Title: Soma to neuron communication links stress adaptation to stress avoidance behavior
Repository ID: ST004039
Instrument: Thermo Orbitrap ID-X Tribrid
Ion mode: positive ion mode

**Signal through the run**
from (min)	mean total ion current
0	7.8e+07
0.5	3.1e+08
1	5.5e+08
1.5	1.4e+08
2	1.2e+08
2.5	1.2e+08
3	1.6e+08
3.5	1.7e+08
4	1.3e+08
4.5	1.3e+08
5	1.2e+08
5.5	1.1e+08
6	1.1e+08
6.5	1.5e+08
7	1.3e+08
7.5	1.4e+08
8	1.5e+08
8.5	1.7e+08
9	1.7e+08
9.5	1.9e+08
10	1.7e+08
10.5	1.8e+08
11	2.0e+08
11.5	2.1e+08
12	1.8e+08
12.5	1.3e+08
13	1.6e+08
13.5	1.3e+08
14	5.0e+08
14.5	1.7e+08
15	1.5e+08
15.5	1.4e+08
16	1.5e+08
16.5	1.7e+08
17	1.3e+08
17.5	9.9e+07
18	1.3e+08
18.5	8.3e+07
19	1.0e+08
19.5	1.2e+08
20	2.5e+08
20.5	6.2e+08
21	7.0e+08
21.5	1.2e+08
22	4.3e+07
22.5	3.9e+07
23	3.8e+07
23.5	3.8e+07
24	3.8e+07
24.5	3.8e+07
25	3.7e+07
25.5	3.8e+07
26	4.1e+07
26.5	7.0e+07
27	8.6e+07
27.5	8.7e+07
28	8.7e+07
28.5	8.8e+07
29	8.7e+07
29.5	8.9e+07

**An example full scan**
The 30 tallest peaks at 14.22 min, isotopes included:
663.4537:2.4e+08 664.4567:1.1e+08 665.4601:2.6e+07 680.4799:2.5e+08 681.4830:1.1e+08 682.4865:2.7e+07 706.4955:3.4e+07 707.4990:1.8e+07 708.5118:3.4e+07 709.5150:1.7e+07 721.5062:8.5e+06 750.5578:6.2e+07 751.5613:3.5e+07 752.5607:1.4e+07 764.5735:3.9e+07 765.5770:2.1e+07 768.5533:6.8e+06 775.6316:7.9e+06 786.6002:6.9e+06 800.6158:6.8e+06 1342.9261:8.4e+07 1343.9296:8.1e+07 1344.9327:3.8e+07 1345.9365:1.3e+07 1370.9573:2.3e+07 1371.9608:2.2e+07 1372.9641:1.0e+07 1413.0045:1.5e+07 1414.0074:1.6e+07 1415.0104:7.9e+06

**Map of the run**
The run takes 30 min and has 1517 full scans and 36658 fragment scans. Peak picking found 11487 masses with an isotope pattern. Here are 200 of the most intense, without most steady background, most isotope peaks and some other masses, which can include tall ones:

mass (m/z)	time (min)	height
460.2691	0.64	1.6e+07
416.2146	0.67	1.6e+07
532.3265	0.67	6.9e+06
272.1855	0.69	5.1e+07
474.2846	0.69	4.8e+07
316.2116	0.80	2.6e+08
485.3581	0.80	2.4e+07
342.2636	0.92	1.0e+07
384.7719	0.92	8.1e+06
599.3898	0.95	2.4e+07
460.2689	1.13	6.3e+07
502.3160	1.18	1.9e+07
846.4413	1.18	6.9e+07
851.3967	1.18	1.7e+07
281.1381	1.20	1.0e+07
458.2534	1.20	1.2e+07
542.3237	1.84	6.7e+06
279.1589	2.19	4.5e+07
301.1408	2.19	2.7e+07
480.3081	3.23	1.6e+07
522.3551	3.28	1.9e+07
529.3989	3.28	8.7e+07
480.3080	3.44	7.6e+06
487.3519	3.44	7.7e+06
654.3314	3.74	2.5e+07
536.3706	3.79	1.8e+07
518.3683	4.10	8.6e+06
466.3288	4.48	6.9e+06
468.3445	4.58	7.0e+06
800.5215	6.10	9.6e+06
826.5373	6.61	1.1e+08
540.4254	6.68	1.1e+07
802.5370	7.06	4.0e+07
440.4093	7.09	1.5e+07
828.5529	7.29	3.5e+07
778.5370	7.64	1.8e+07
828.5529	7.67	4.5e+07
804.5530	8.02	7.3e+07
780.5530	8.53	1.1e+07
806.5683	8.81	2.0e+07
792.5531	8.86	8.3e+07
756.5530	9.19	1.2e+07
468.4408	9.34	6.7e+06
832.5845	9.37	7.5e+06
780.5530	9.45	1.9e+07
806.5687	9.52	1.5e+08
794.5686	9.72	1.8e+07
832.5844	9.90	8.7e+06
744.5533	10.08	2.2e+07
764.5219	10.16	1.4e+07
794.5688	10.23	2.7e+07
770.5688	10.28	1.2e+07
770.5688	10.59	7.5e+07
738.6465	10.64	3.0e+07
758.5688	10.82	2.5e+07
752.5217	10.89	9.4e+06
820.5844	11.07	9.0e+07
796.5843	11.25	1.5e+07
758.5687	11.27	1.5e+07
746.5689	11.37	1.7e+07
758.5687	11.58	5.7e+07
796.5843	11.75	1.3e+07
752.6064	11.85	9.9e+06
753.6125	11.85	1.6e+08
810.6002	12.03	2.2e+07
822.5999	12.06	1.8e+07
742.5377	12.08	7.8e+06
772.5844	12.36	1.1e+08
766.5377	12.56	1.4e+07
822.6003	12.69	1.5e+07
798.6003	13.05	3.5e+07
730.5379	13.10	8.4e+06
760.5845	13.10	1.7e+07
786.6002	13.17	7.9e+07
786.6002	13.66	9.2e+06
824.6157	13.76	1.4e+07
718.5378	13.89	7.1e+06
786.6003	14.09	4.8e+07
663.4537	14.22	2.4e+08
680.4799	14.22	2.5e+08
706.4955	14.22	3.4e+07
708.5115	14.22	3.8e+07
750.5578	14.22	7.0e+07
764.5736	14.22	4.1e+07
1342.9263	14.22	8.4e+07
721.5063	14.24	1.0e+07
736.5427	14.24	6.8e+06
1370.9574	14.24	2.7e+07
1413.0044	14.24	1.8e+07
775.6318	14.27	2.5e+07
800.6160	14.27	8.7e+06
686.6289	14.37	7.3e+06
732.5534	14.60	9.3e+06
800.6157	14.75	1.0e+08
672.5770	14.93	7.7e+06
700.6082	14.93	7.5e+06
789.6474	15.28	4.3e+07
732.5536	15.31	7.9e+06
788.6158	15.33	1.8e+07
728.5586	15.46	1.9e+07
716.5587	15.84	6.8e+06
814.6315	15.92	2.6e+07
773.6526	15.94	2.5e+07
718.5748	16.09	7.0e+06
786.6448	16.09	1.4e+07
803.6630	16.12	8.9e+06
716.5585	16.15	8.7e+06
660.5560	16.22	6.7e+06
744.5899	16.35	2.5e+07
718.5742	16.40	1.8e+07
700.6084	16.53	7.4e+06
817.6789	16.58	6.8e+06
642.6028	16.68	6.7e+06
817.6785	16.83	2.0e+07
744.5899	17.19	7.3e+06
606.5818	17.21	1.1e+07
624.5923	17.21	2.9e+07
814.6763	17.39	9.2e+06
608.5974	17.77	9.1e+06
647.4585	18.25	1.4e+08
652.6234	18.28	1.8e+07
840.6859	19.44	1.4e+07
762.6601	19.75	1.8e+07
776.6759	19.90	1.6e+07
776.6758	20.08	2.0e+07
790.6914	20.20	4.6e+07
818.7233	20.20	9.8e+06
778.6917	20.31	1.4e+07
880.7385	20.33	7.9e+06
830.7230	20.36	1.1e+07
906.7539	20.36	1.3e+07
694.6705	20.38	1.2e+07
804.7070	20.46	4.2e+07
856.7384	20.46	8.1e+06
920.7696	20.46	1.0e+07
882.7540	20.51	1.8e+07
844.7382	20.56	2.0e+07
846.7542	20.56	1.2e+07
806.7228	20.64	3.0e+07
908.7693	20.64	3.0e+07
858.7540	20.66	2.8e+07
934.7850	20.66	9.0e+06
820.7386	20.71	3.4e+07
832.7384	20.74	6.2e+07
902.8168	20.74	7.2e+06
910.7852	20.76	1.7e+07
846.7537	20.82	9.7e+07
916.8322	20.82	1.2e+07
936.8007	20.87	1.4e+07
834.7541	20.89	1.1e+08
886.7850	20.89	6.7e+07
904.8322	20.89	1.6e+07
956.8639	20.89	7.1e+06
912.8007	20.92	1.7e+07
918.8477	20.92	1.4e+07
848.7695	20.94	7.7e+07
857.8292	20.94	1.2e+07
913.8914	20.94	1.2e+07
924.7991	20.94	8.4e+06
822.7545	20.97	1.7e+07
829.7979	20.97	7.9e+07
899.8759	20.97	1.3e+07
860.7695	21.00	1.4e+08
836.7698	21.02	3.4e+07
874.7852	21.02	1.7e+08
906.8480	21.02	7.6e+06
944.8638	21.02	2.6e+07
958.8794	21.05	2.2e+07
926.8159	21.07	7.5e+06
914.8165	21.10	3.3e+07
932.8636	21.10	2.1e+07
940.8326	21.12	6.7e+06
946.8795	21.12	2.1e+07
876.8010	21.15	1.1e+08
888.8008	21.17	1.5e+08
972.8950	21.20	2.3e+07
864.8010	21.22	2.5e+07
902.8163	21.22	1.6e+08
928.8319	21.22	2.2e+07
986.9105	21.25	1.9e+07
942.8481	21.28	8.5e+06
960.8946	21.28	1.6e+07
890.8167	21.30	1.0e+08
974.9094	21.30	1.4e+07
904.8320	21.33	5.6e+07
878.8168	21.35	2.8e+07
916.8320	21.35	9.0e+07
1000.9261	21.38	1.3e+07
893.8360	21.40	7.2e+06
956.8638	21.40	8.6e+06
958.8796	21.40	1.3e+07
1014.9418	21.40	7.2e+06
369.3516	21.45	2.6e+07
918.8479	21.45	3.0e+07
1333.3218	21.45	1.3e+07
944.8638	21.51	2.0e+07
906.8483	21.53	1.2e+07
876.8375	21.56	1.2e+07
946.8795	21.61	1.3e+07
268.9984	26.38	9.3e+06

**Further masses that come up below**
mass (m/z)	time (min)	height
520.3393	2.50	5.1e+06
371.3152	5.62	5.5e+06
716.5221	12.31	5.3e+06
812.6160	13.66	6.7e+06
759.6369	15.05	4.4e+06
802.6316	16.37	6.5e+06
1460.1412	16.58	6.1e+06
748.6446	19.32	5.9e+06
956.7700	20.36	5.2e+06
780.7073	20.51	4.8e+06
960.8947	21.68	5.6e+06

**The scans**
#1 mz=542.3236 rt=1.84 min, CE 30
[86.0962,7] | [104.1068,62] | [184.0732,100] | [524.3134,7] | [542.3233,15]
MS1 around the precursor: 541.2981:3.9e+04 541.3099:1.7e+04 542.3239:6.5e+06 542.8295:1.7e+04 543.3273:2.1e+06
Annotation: Fragments are those of a lysophosphatidylcholine. Mass fits LPC 20:5, C28H48NO7P, as [M+H]+. The chain is known only by its carbons and double bonds.
Peak formulas, by exact mass:
86.0962 = C5H12N+
104.1068 = C5H14NO+
184.0732 = C5H15NO4P+
524.3134 = C28H47NO6P+ (loss of H2O)
542.3233 = C28H49NO7P+ (precursor)

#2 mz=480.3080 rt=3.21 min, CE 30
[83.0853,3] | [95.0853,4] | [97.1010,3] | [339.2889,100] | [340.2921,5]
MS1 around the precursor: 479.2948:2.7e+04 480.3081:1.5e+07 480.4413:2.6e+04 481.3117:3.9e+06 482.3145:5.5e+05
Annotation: LPE 18:1, C23H46NO7P, [M+H]+; lysophosphatidylethanolamine by its class-specific fragments. The chain is known only by its carbons and double bonds.
Peak formulas, by exact mass:
95.0853 = C7H11+
339.2889 = C21H39O3+ (loss of C2H8NO4P)

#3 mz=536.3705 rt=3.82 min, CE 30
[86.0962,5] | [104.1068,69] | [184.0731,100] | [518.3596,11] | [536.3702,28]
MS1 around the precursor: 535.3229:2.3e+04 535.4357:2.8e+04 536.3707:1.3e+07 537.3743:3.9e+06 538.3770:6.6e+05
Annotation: lysophosphatidylcholine; LPC 19:1; C27H54NO7P; [M+H]+. Double-bond position and branching are not determined.
Peak formulas, by exact mass:
86.0962 = C5H12N+
104.1068 = C5H14NO+
184.0731 = C5H15NO4P+
518.3596 = C27H53NO6P+ (loss of H2O)
536.3702 = C27H55NO7P+ (precursor)

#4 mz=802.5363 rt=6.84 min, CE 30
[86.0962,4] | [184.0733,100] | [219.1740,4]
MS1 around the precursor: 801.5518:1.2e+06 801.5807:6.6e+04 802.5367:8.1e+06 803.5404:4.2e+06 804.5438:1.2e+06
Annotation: phosphatidylcholine; PC 38:8; C46H76NO8P; [M+H]+. Only the total of carbons and double bonds is known.
Peak formulas, by exact mass:
184.0733 = C5H15NO4P+

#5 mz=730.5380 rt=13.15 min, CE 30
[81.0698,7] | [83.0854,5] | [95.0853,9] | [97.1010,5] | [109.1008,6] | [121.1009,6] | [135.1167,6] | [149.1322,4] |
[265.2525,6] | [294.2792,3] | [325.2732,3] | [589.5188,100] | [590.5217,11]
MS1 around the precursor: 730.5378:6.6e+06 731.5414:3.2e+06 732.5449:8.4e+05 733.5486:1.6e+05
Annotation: Fragments are those of a phosphatidylethanolamine. Mass fits PE 35:2, C40H76NO8P, as [M+H]+. Only the total of carbons and double bonds is known.
Peak formulas, by exact mass:
81.0698 = C6H9+
83.0854 = C6H11+
95.0853 = C7H11+
97.1010 = C7H13+
109.1008 = C8H13+
121.1009 = C9H13+
135.1167 = C10H15+
265.2525 = C18H33O+
589.5188 = C38H69O4+ (loss of C2H8NO4P)

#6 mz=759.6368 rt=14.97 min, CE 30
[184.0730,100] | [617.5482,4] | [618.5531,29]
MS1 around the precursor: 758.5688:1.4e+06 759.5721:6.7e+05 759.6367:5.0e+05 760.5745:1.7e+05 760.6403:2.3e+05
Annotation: Lipid SM 38:1;O2 (C43H87N2O6P, [M+H]+); chains and positions are not fixed. Estimated probability 0.96.
Peak formulas, by exact mass:
184.0730 = C5H15NO4P+

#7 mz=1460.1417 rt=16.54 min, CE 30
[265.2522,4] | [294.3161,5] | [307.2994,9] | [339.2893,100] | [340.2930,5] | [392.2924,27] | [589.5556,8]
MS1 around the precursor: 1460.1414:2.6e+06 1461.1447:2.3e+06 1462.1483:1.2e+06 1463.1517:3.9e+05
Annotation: Likely the lipid PE O-36:2 (C41H80NO7P, [2M+H]+). This ion alone may not settle the call. Estimated probability 0.86.
Peak formulas, by exact mass:
307.2994 = C21H39O+
339.2893 = C21H39O3+
392.2924 = C20H43NO4P+

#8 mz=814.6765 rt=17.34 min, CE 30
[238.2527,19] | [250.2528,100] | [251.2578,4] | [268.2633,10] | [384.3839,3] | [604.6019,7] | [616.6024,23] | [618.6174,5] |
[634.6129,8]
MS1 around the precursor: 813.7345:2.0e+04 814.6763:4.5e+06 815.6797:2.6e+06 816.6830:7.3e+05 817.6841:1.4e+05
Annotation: Lipid HexCer 41:1;O3 (C47H91NO9, [M+H]+); chains and positions are not fixed. Estimated probability 0.97.
Peak formulas, by exact mass:
238.2527 = C16H32N+
250.2528 = C17H32N+
268.2633 = C17H34NO+
604.6019 = C40H78NO2+
616.6024 = C41H78NO2+ (loss of C6H14O7)
618.6174 = C41H80NO2+ (loss of C6H12O7)
634.6129 = C41H80NO3+ (loss of C6H12O6)

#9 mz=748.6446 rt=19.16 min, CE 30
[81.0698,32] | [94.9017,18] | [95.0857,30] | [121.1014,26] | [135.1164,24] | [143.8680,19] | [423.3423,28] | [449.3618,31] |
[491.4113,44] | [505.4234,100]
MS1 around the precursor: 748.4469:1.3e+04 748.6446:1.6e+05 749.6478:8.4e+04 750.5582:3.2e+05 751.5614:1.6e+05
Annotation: Lipid: TG 43:3 (C46H82O6, [M+NH4]+). Only the total of carbons and double bonds is known.
Peak formulas, by exact mass:
81.0698 = C6H9+
95.0857 = C7H11+
121.1014 = C9H13+
135.1164 = C10H15+
449.3618 = C28H49O4+
505.4234 = C32H57O4+

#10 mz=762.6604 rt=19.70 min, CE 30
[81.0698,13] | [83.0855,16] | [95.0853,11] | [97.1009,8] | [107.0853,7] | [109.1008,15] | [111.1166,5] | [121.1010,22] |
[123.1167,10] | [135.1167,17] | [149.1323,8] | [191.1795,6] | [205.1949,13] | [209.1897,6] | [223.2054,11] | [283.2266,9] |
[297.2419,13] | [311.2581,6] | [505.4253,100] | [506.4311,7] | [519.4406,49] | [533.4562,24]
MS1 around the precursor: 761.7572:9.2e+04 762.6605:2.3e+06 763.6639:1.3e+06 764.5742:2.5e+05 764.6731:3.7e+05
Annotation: Level 3: TG 44:3 | C47H84O6 | [M+NH4]+. Only the total of carbons and double bonds is known.
Peak formulas, by exact mass:
81.0698 = C6H9+
83.0855 = C6H11+
95.0853 = C7H11+
97.1009 = C7H13+
107.0853 = C8H11+
109.1008 = C8H13+
111.1166 = C8H15+
121.1010 = C9H13+
123.1167 = C9H15+
135.1167 = C10H15+
149.1323 = C11H17+
191.1795 = C14H23+
205.1949 = C15H25+
209.1897 = C14H25O+
223.2054 = C15H27O+
283.2266 = C17H31O3+
297.2419 = C18H33O3+
311.2581 = C19H35O3+
505.4253 = C32H57O4+
519.4406 = C33H59O4+
533.4562 = C34H61O4+

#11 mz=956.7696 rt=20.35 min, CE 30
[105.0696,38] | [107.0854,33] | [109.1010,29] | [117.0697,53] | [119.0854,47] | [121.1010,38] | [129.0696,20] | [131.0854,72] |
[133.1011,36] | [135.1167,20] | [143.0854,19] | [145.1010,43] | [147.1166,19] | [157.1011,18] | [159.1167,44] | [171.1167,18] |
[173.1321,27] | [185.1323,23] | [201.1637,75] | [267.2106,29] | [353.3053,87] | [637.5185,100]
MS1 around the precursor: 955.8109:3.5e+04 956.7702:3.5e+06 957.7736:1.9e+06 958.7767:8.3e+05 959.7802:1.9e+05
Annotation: triacylglycerol; TG 59:11; C62H98O6; [M+NH4]+. Only the total of carbons and double bonds is known.
Peak formulas, by exact mass:
105.0696 = C8H9+
107.0854 = C8H11+
109.1010 = C8H13+
117.0697 = C9H9+
119.0854 = C9H11+
121.1010 = C9H13+
129.0696 = C10H9+
131.0854 = C10H11+
133.1011 = C10H13+
135.1167 = C10H15+
143.0854 = C11H11+
145.1010 = C11H13+
147.1166 = C11H15+
157.1011 = C12H13+
159.1167 = C12H15+
171.1167 = C13H15+
173.1321 = C13H17+
185.1323 = C14H17+
201.1637 = C15H21+
267.2106 = C20H27+
353.3053 = C22H41O3+
637.5185 = C42H69O4+

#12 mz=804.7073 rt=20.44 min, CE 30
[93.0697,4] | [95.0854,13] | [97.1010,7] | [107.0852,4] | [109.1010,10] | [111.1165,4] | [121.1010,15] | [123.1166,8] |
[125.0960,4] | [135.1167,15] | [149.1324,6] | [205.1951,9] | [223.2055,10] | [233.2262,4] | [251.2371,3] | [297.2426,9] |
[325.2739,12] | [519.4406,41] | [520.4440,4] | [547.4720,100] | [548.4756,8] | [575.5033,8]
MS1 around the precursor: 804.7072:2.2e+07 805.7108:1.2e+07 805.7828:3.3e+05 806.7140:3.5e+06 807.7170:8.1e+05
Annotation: triacylglycerol; TG 47:3; C50H90O6; [M+NH4]+.
Peak formulas, by exact mass:
95.0854 = C7H11+
97.1010 = C7H13+
107.0852 = C8H11+
109.1010 = C8H13+
111.1165 = C8H15+
121.1010 = C9H13+
123.1166 = C9H15+
135.1167 = C10H15+
149.1324 = C11H17+
205.1951 = C15H25+
223.2055 = C15H27O+
297.2426 = C18H33O3+
325.2739 = C20H37O3+
519.4406 = C33H59O4+
547.4720 = C35H63O4+
575.5033 = C37H67O4+

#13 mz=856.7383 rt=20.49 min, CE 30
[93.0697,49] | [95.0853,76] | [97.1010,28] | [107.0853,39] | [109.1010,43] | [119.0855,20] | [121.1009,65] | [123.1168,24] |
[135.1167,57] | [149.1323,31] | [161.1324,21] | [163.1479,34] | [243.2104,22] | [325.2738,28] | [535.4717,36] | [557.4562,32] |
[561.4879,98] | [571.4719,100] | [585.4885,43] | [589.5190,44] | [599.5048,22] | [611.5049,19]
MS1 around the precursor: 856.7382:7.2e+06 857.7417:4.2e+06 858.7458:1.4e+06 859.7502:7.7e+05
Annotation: triacylglycerol; TG 51:5; C54H94O6; [M+NH4]+. Only the total of carbons and double bonds is known.
Peak formulas, by exact mass:
93.0697 = C7H9+
95.0853 = C7H11+
97.1010 = C7H13+
107.0853 = C8H11+
109.1010 = C8H13+
119.0855 = C9H11+
121.1009 = C9H13+
123.1168 = C9H15+
135.1167 = C10H15+
149.1323 = C11H17+
161.1324 = C12H17+
163.1479 = C12H19+
243.2104 = C18H27+
325.2738 = C20H37O3+
535.4717 = C34H63O4+
557.4562 = C36H61O4+
561.4879 = C36H65O4+
571.4719 = C37H63O4+
589.5190 = C38H69O4+

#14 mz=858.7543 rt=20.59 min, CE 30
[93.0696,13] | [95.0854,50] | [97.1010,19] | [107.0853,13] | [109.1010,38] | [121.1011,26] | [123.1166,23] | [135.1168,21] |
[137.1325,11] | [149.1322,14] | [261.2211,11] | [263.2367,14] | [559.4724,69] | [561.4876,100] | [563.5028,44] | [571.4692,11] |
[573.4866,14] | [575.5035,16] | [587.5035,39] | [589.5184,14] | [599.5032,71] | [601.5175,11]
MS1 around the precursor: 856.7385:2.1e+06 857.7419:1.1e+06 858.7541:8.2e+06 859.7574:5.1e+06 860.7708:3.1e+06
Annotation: [M+NH4]+ of TG 51:4, C54H96O6 (rule-based lipid annotation).
Peak formulas, by exact mass:
93.0696 = C7H9+
95.0854 = C7H11+
97.1010 = C7H13+
107.0853 = C8H11+
109.1010 = C8H13+
121.1011 = C9H13+
123.1166 = C9H15+
135.1168 = C10H15+
137.1325 = C10H17+
149.1322 = C11H17+
261.2211 = C18H29O+
263.2367 = C18H31O+
559.4724 = C36H63O4+
561.4876 = C36H65O4+
563.5028 = C36H67O4+
573.4866 = C37H65O4+
575.5035 = C37H67O4+
587.5035 = C38H67O4+
589.5184 = C38H69O4+
599.5032 = C39H67O4+
601.5175 = C39H69O4+

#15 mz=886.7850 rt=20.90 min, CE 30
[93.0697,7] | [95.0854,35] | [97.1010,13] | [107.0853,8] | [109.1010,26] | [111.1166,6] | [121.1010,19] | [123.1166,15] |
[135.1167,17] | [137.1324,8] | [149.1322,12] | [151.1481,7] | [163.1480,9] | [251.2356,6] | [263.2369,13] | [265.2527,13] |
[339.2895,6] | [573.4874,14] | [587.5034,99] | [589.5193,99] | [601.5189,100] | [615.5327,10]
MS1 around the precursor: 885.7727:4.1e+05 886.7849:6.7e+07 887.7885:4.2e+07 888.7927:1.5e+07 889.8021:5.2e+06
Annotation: Level 3: TG 53:4 | C56H100O6 | [M+NH4]+. Sum composition; the individual chains are not resolved.
Peak formulas, by exact mass:
93.0697 = C7H9+
95.0854 = C7H11+
97.1010 = C7H13+
107.0853 = C8H11+
109.1010 = C8H13+
111.1166 = C8H15+
121.1010 = C9H13+
123.1166 = C9H15+
135.1167 = C10H15+
137.1324 = C10H17+
149.1322 = C11H17+
151.1481 = C11H19+
163.1480 = C12H19+
251.2356 = C17H31O+
263.2369 = C18H31O+
265.2527 = C18H33O+
339.2895 = C21H39O3+
573.4874 = C37H65O4+
587.5034 = C38H67O4+
589.5193 = C38H69O4+
601.5189 = C39H69O4+
615.5327 = C40H71O4+

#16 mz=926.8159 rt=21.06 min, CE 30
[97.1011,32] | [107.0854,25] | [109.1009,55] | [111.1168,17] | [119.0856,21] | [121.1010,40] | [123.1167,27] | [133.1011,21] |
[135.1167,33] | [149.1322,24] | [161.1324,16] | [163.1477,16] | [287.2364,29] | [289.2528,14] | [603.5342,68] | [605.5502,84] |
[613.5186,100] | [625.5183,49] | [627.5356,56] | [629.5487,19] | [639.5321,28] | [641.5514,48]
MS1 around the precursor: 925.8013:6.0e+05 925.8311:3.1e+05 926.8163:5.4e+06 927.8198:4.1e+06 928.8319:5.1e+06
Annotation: Lipid: TG 56:5 (C59H104O6, [M+NH4]+). Sum composition; the individual chains are not resolved.
Peak formulas, by exact mass:
97.1011 = C7H13+
107.0854 = C8H11+
109.1009 = C8H13+
111.1168 = C8H15+
119.0856 = C9H11+
121.1010 = C9H13+
123.1167 = C9H15+
133.1011 = C10H13+
135.1167 = C10H15+
149.1322 = C11H17+
161.1324 = C12H17+
163.1477 = C12H19+
287.2364 = C20H31O+
289.2528 = C20H33O+
603.5342 = C39H71O4+
605.5502 = C39H73O4+
613.5186 = C40H69O4+
625.5183 = C41H69O4+
629.5487 = C41H73O4+
639.5321 = C42H71O4+

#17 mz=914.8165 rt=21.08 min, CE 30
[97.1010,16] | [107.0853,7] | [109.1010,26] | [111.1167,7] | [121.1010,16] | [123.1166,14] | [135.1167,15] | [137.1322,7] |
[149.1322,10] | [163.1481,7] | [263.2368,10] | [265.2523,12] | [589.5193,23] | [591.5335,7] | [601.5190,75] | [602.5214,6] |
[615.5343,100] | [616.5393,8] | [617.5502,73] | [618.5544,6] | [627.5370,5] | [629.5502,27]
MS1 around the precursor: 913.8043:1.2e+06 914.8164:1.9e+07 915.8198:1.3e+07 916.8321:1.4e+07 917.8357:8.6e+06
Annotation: [M+NH4]+ of TG 55:4, C58H104O6 (rule-based lipid annotation).
Peak formulas, by exact mass:
97.1010 = C7H13+
107.0853 = C8H11+
109.1010 = C8H13+
111.1167 = C8H15+
121.1010 = C9H13+
123.1166 = C9H15+
135.1167 = C10H15+
137.1322 = C10H17+
149.1322 = C11H17+
163.1481 = C12H19+
263.2368 = C18H31O+
265.2523 = C18H33O+
589.5193 = C38H69O4+
591.5335 = C38H71O4+
601.5190 = C39H69O4+
615.5343 = C40H71O4+
617.5502 = C40H73O4+
629.5502 = C41H73O4+

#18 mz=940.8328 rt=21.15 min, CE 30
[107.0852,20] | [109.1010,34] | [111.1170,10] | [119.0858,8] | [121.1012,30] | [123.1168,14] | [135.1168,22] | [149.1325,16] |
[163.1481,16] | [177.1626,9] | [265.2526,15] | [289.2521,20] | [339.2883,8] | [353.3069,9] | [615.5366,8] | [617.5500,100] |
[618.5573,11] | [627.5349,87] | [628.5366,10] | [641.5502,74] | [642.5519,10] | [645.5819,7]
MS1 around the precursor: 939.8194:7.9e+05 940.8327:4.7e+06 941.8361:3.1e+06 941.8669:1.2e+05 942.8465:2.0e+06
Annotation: triacylglycerol; TG 57:5; C60H106O6; [M+NH4]+. Only the total of carbons and double bonds is known.
Peak formulas, by exact mass:
107.0852 = C8H11+
109.1010 = C8H13+
111.1170 = C8H15+
119.0858 = C9H11+
121.1012 = C9H13+
123.1168 = C9H15+
135.1168 = C10H15+
149.1325 = C11H17+
163.1481 = C12H19+
177.1626 = C13H21+
265.2526 = C18H33O+
289.2521 = C20H33O+
339.2883 = C21H39O3+
617.5500 = C40H73O4+
618.5573 = C40H74O4+•
627.5349 = C41H71O4+
641.5502 = C42H73O4+
645.5819 = C42H77O4+

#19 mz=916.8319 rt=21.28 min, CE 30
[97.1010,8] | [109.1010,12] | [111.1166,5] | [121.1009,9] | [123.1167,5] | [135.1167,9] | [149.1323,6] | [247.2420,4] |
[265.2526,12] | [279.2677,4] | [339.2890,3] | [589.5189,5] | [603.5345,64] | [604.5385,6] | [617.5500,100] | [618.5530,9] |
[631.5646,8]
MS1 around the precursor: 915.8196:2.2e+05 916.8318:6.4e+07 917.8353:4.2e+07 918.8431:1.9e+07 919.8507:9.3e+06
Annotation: Level 3: TG 55:3 | C58H106O6 | [M+NH4]+.
Peak formulas, by exact mass:
97.1010 = C7H13+
109.1010 = C8H13+
111.1166 = C8H15+
121.1009 = C9H13+
123.1167 = C9H15+
135.1167 = C10H15+
149.1323 = C11H17+
247.2420 = C18H31+
265.2526 = C18H33O+
279.2677 = C19H35O+
589.5189 = C38H69O4+
603.5345 = C39H71O4+
617.5500 = C40H73O4+
631.5646 = C41H75O4+

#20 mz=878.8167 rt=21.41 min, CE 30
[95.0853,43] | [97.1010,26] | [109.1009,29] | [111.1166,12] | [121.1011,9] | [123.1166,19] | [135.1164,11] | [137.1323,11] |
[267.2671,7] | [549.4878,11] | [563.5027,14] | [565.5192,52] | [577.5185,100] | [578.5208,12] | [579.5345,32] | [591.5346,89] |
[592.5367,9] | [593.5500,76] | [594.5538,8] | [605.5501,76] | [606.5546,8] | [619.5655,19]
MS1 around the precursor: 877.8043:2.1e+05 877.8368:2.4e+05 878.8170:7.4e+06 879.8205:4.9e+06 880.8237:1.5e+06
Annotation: Lipid: TG 52:1 (C55H104O6, [M+NH4]+).
Peak formulas, by exact mass:
95.0853 = C7H11+
97.1010 = C7H13+
109.1009 = C8H13+
111.1166 = C8H15+
121.1011 = C9H13+
123.1166 = C9H15+
135.1164 = C10H15+
137.1323 = C10H17+
267.2671 = C18H35O+
549.4878 = C35H65O4+
563.5027 = C36H67O4+
565.5192 = C36H69O4+
577.5185 = C37H69O4+
579.5345 = C37H71O4+
591.5346 = C38H71O4+
593.5500 = C38H73O4+
605.5501 = C39H73O4+
619.5655 = C40H75O4+

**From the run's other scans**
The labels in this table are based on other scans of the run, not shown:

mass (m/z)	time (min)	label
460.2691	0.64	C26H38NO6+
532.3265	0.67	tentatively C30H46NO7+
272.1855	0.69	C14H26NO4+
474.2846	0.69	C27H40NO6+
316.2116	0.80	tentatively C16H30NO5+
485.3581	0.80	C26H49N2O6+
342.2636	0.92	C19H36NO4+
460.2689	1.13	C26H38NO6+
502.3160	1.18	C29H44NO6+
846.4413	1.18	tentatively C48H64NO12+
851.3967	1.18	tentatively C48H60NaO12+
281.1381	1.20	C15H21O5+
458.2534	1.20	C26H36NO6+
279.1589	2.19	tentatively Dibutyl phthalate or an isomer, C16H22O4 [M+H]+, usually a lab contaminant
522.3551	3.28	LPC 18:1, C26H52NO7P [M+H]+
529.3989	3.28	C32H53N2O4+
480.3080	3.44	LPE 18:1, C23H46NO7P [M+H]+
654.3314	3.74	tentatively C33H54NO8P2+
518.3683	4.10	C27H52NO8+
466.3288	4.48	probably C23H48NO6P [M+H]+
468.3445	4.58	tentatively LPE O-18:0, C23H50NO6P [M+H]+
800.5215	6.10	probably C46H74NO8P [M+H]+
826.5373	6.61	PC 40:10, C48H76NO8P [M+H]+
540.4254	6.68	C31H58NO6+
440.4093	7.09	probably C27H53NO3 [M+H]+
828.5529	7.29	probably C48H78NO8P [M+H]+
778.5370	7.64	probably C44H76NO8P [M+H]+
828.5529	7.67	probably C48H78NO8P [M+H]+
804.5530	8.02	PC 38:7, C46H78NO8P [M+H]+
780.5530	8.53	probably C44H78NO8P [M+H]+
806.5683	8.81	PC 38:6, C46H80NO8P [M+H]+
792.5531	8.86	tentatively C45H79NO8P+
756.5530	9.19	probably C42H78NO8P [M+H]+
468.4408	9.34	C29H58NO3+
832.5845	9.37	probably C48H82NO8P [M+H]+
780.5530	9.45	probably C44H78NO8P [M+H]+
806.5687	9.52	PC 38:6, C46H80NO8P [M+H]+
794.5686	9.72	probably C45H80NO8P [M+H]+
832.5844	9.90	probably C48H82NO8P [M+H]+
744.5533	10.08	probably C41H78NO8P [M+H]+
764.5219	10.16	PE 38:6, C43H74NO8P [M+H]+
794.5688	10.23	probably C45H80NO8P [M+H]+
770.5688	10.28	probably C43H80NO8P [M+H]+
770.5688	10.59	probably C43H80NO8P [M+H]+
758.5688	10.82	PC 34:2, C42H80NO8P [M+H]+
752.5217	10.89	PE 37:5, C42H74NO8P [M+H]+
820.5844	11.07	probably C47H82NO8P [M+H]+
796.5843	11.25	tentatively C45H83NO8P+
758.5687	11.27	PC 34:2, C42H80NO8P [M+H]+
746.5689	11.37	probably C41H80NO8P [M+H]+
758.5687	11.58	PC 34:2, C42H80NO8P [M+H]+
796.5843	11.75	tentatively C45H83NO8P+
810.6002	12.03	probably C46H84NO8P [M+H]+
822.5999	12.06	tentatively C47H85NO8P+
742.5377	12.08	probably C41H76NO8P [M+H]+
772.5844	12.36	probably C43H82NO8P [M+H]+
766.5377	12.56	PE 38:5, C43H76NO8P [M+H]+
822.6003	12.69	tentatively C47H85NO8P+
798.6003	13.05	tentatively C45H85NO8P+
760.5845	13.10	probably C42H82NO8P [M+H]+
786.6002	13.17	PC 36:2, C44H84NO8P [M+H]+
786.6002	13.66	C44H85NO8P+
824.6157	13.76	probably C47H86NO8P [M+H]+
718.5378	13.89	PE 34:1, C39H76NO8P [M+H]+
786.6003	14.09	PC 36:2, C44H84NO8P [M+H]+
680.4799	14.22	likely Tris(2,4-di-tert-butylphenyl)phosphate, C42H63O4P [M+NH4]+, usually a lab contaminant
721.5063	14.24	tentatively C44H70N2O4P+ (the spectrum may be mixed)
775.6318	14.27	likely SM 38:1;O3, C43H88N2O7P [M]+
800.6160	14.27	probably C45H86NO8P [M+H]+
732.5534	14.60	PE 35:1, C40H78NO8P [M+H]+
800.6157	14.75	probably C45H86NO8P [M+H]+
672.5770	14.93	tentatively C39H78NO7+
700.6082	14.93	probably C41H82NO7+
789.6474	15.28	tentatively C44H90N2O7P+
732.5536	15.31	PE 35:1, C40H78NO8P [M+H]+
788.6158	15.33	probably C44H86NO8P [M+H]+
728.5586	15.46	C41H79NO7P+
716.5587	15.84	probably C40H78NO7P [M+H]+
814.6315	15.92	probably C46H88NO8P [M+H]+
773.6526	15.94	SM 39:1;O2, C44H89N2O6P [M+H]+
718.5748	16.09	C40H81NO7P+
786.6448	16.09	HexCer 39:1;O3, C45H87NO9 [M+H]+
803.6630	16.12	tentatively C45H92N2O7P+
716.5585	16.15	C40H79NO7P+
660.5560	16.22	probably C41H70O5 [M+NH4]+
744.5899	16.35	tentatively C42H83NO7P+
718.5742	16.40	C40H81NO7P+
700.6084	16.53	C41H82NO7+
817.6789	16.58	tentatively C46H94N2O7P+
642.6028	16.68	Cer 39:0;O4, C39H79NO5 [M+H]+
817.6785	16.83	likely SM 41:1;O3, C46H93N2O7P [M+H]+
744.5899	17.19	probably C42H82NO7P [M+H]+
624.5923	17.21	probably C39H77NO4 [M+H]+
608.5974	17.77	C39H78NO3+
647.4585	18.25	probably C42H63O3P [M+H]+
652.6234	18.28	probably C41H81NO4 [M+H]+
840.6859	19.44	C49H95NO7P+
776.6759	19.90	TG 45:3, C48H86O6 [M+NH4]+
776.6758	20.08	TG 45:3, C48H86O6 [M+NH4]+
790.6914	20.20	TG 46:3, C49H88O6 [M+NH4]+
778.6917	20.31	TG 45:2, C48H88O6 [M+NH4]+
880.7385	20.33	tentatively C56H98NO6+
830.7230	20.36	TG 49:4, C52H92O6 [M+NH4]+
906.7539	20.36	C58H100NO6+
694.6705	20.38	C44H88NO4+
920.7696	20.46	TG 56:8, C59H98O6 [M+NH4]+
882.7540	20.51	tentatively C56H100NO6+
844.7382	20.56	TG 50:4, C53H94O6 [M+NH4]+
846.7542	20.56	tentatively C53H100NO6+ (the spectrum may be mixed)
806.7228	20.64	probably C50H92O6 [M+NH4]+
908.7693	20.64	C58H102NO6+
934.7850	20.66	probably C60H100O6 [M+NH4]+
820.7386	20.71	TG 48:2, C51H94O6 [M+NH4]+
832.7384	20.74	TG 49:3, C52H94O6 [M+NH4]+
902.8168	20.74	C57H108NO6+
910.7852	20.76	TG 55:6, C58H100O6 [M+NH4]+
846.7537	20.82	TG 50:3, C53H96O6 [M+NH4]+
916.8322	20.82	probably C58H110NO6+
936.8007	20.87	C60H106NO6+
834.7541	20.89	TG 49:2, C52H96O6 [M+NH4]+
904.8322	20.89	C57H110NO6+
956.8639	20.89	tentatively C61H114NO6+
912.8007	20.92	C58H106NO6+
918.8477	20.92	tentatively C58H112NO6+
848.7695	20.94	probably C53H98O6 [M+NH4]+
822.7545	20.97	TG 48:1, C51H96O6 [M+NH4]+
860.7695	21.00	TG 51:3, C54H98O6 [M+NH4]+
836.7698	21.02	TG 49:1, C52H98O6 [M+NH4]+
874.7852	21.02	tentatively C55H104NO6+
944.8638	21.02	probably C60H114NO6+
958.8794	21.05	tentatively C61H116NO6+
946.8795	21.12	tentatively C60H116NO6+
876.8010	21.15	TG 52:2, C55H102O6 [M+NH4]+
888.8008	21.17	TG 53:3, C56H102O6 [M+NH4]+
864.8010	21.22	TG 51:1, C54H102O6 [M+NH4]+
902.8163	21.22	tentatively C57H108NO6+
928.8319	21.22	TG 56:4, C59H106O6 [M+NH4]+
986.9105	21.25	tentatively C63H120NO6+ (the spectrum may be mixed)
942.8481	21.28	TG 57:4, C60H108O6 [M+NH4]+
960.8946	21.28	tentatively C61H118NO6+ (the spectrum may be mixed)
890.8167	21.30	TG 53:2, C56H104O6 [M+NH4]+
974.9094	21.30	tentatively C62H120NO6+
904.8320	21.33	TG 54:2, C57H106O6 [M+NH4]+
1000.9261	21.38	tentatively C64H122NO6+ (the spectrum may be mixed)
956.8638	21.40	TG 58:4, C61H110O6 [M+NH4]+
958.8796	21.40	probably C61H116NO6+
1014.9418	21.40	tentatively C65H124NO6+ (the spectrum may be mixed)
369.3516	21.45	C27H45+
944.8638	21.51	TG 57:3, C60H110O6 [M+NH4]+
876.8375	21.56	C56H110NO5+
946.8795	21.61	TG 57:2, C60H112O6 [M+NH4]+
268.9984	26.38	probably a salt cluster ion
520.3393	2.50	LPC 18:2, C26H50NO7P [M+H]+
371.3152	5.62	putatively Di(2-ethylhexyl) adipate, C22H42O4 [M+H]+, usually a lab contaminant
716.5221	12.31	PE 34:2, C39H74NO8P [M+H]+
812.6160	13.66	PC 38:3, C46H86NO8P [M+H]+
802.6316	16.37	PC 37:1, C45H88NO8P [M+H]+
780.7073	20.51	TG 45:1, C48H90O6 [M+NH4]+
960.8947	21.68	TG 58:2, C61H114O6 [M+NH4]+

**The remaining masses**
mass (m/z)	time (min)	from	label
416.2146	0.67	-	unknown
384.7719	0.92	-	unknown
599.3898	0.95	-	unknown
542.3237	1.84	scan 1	LPC 20:5, C28H48NO7P [M+H]+
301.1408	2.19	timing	probably [M+Na]+ of the molecule that gives 279.1589 (tentatively Dibutyl phthalate or an isomer), usually a lab contaminant
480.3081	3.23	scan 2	LPE 18:1, C23H46NO7P [M+H]+
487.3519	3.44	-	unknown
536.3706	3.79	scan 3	LPC 19:1, C27H54NO7P [M+H]+
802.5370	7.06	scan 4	PC 38:8, C46H76NO8P [M+H]+
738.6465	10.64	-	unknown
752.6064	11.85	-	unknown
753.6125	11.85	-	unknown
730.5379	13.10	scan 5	PE 35:2, C40H76NO8P [M+H]+
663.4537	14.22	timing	probably [M+H]+ of the molecule that gives 680.4799 (likely Tris(2,4-di-tert-butylphenyl)phosphate), usually a lab contaminant
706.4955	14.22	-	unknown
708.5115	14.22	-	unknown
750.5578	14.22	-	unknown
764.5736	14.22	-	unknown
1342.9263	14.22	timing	probably [2M+NH4]+ of the molecule that gives 680.4799 (likely Tris(2,4-di-tert-butylphenyl)phosphate), usually a lab contaminant
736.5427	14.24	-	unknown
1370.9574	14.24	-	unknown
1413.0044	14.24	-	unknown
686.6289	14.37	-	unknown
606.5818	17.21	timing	probably [M+H-H2O]+ of the molecule that gives 624.5923 (C39H77NO4)
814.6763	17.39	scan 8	HexCer 41:1;O3, C47H91NO9 [M+H]+
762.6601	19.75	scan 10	TG 44:3, C47H84O6 [M+NH4]+
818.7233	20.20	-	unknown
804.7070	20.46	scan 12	TG 47:3, C50H90O6 [M+NH4]+
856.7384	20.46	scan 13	TG 51:5, C54H94O6 [M+NH4]+
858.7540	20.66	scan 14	TG 51:4, C54H96O6 [M+NH4]+
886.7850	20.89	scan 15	TG 53:4, C56H100O6 [M+NH4]+
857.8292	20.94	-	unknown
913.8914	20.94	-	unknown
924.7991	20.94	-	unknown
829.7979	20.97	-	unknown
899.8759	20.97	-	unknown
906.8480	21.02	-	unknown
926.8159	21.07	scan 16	TG 56:5, C59H104O6 [M+NH4]+
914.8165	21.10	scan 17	TG 55:4, C58H104O6 [M+NH4]+
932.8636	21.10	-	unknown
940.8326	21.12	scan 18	TG 57:5, C60H106O6 [M+NH4]+
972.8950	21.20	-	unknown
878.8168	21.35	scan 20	TG 52:1, C55H104O6 [M+NH4]+
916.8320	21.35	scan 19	TG 55:3, C58H106O6 [M+NH4]+
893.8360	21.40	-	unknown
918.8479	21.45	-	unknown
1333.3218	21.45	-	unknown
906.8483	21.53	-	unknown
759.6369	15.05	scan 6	SM 38:1;O2, C43H87N2O6P [M+H]+
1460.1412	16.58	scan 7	likely PE O-36:2, C41H80NO7P [2M+H]+
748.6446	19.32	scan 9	TG 43:3, C46H82O6 [M+NH4]+
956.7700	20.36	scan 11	TG 59:11, C62H98O6 [M+NH4]+

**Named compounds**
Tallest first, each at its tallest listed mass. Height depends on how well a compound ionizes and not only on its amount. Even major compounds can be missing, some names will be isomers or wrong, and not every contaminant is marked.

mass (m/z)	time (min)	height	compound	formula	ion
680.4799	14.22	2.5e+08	likely Tris(2,4-di-tert-butylphenyl)phosphate, usually a lab contaminant	C42H63O4P	[M+NH4]+
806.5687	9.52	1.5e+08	PC 38:6	C46H80NO8P	[M+H]+
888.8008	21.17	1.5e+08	TG 53:3	C56H102O6	[M+NH4]+
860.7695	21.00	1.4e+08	TG 51:3	C54H98O6	[M+NH4]+
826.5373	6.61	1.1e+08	PC 40:10	C48H76NO8P	[M+H]+
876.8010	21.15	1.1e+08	TG 52:2	C55H102O6	[M+NH4]+
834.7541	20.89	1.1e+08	TG 49:2	C52H96O6	[M+NH4]+
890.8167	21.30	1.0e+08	TG 53:2	C56H104O6	[M+NH4]+
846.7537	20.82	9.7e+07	TG 50:3	C53H96O6	[M+NH4]+
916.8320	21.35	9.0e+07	TG 55:3	C58H106O6	[M+NH4]+
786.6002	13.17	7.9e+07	PC 36:2	C44H84NO8P	[M+H]+
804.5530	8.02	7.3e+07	PC 38:7	C46H78NO8P	[M+H]+
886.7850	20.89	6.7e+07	TG 53:4	C56H100O6	[M+NH4]+
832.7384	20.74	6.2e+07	TG 49:3	C52H94O6	[M+NH4]+
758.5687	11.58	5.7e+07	PC 34:2	C42H80NO8P	[M+H]+
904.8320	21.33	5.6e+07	TG 54:2	C57H106O6	[M+NH4]+
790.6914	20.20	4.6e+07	TG 46:3	C49H88O6	[M+NH4]+
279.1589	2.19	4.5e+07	tentatively Dibutyl phthalate or an isomer, usually a lab contaminant	C16H22O4	[M+H]+
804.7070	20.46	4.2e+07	TG 47:3	C50H90O6	[M+NH4]+
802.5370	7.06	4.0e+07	PC 38:8	C46H76NO8P	[M+H]+
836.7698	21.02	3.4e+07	TG 49:1	C52H98O6	[M+NH4]+
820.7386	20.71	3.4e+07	TG 48:2	C51H94O6	[M+NH4]+
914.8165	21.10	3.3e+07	TG 55:4	C58H104O6	[M+NH4]+
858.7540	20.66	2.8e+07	TG 51:4	C54H96O6	[M+NH4]+
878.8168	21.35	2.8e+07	TG 52:1	C55H104O6	[M+NH4]+
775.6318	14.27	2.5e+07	likely SM 38:1;O3	C43H88N2O7P	[M]+
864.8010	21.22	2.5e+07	TG 51:1	C54H102O6	[M+NH4]+
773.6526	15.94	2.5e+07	SM 39:1;O2	C44H89N2O6P	[M+H]+
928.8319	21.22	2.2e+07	TG 56:4	C59H106O6	[M+NH4]+
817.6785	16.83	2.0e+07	likely SM 41:1;O3	C46H93N2O7P	[M+H]+
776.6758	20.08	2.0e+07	TG 45:3	C48H86O6	[M+NH4]+
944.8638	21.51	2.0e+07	TG 57:3	C60H110O6	[M+NH4]+
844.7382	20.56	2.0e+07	TG 50:4	C53H94O6	[M+NH4]+
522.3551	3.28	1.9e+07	LPC 18:1	C26H52NO7P	[M+H]+
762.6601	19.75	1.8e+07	TG 44:3	C47H84O6	[M+NH4]+
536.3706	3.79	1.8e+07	LPC 19:1	C27H54NO7P	[M+H]+
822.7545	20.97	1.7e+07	TG 48:1	C51H96O6	[M+NH4]+
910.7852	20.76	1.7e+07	TG 55:6	C58H100O6	[M+NH4]+
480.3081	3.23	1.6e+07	LPE 18:1	C23H46NO7P	[M+H]+
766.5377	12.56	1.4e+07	PE 38:5	C43H76NO8P	[M+H]+
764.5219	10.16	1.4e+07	PE 38:6	C43H74NO8P	[M+H]+
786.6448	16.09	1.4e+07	HexCer 39:1;O3	C45H87NO9	[M+H]+
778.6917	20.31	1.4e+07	TG 45:2	C48H88O6	[M+NH4]+
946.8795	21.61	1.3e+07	TG 57:2	C60H112O6	[M+NH4]+
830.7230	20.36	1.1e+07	TG 49:4	C52H92O6	[M+NH4]+
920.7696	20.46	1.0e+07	TG 56:8	C59H98O6	[M+NH4]+
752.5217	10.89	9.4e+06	PE 37:5	C42H74NO8P	[M+H]+
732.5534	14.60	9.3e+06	PE 35:1	C40H78NO8P	[M+H]+
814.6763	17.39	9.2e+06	HexCer 41:1;O3	C47H91NO9	[M+H]+
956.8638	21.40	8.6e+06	TG 58:4	C61H110O6	[M+NH4]+
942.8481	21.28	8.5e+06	TG 57:4	C60H108O6	[M+NH4]+
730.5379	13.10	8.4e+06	PE 35:2	C40H76NO8P	[M+H]+
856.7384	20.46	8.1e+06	TG 51:5	C54H94O6	[M+NH4]+
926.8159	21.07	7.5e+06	TG 56:5	C59H104O6	[M+NH4]+
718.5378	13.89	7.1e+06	PE 34:1	C39H76NO8P	[M+H]+
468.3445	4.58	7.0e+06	tentatively LPE O-18:0	C23H50NO6P	[M+H]+
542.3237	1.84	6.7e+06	LPC 20:5	C28H48NO7P	[M+H]+
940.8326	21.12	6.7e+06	TG 57:5	C60H106O6	[M+NH4]+
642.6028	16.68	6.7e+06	Cer 39:0;O4	C39H79NO5	[M+H]+
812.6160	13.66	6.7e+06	PC 38:3	C46H86NO8P	[M+H]+
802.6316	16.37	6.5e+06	PC 37:1	C45H88NO8P	[M+H]+
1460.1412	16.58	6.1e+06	likely PE O-36:2	C41H80NO7P	[2M+H]+
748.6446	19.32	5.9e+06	TG 43:3	C46H82O6	[M+NH4]+
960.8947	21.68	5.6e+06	TG 58:2	C61H114O6	[M+NH4]+
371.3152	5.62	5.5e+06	putatively Di(2-ethylhexyl) adipate, usually a lab contaminant	C22H42O4	[M+H]+
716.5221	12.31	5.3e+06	PE 34:2	C39H74NO8P	[M+H]+
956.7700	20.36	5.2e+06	TG 59:11	C62H98O6	[M+NH4]+
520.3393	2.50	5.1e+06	LPC 18:2	C26H50NO7P	[M+H]+
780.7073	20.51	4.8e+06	TG 45:1	C48H90O6	[M+NH4]+
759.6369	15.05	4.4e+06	SM 38:1;O2	C43H87N2O6P	[M+H]+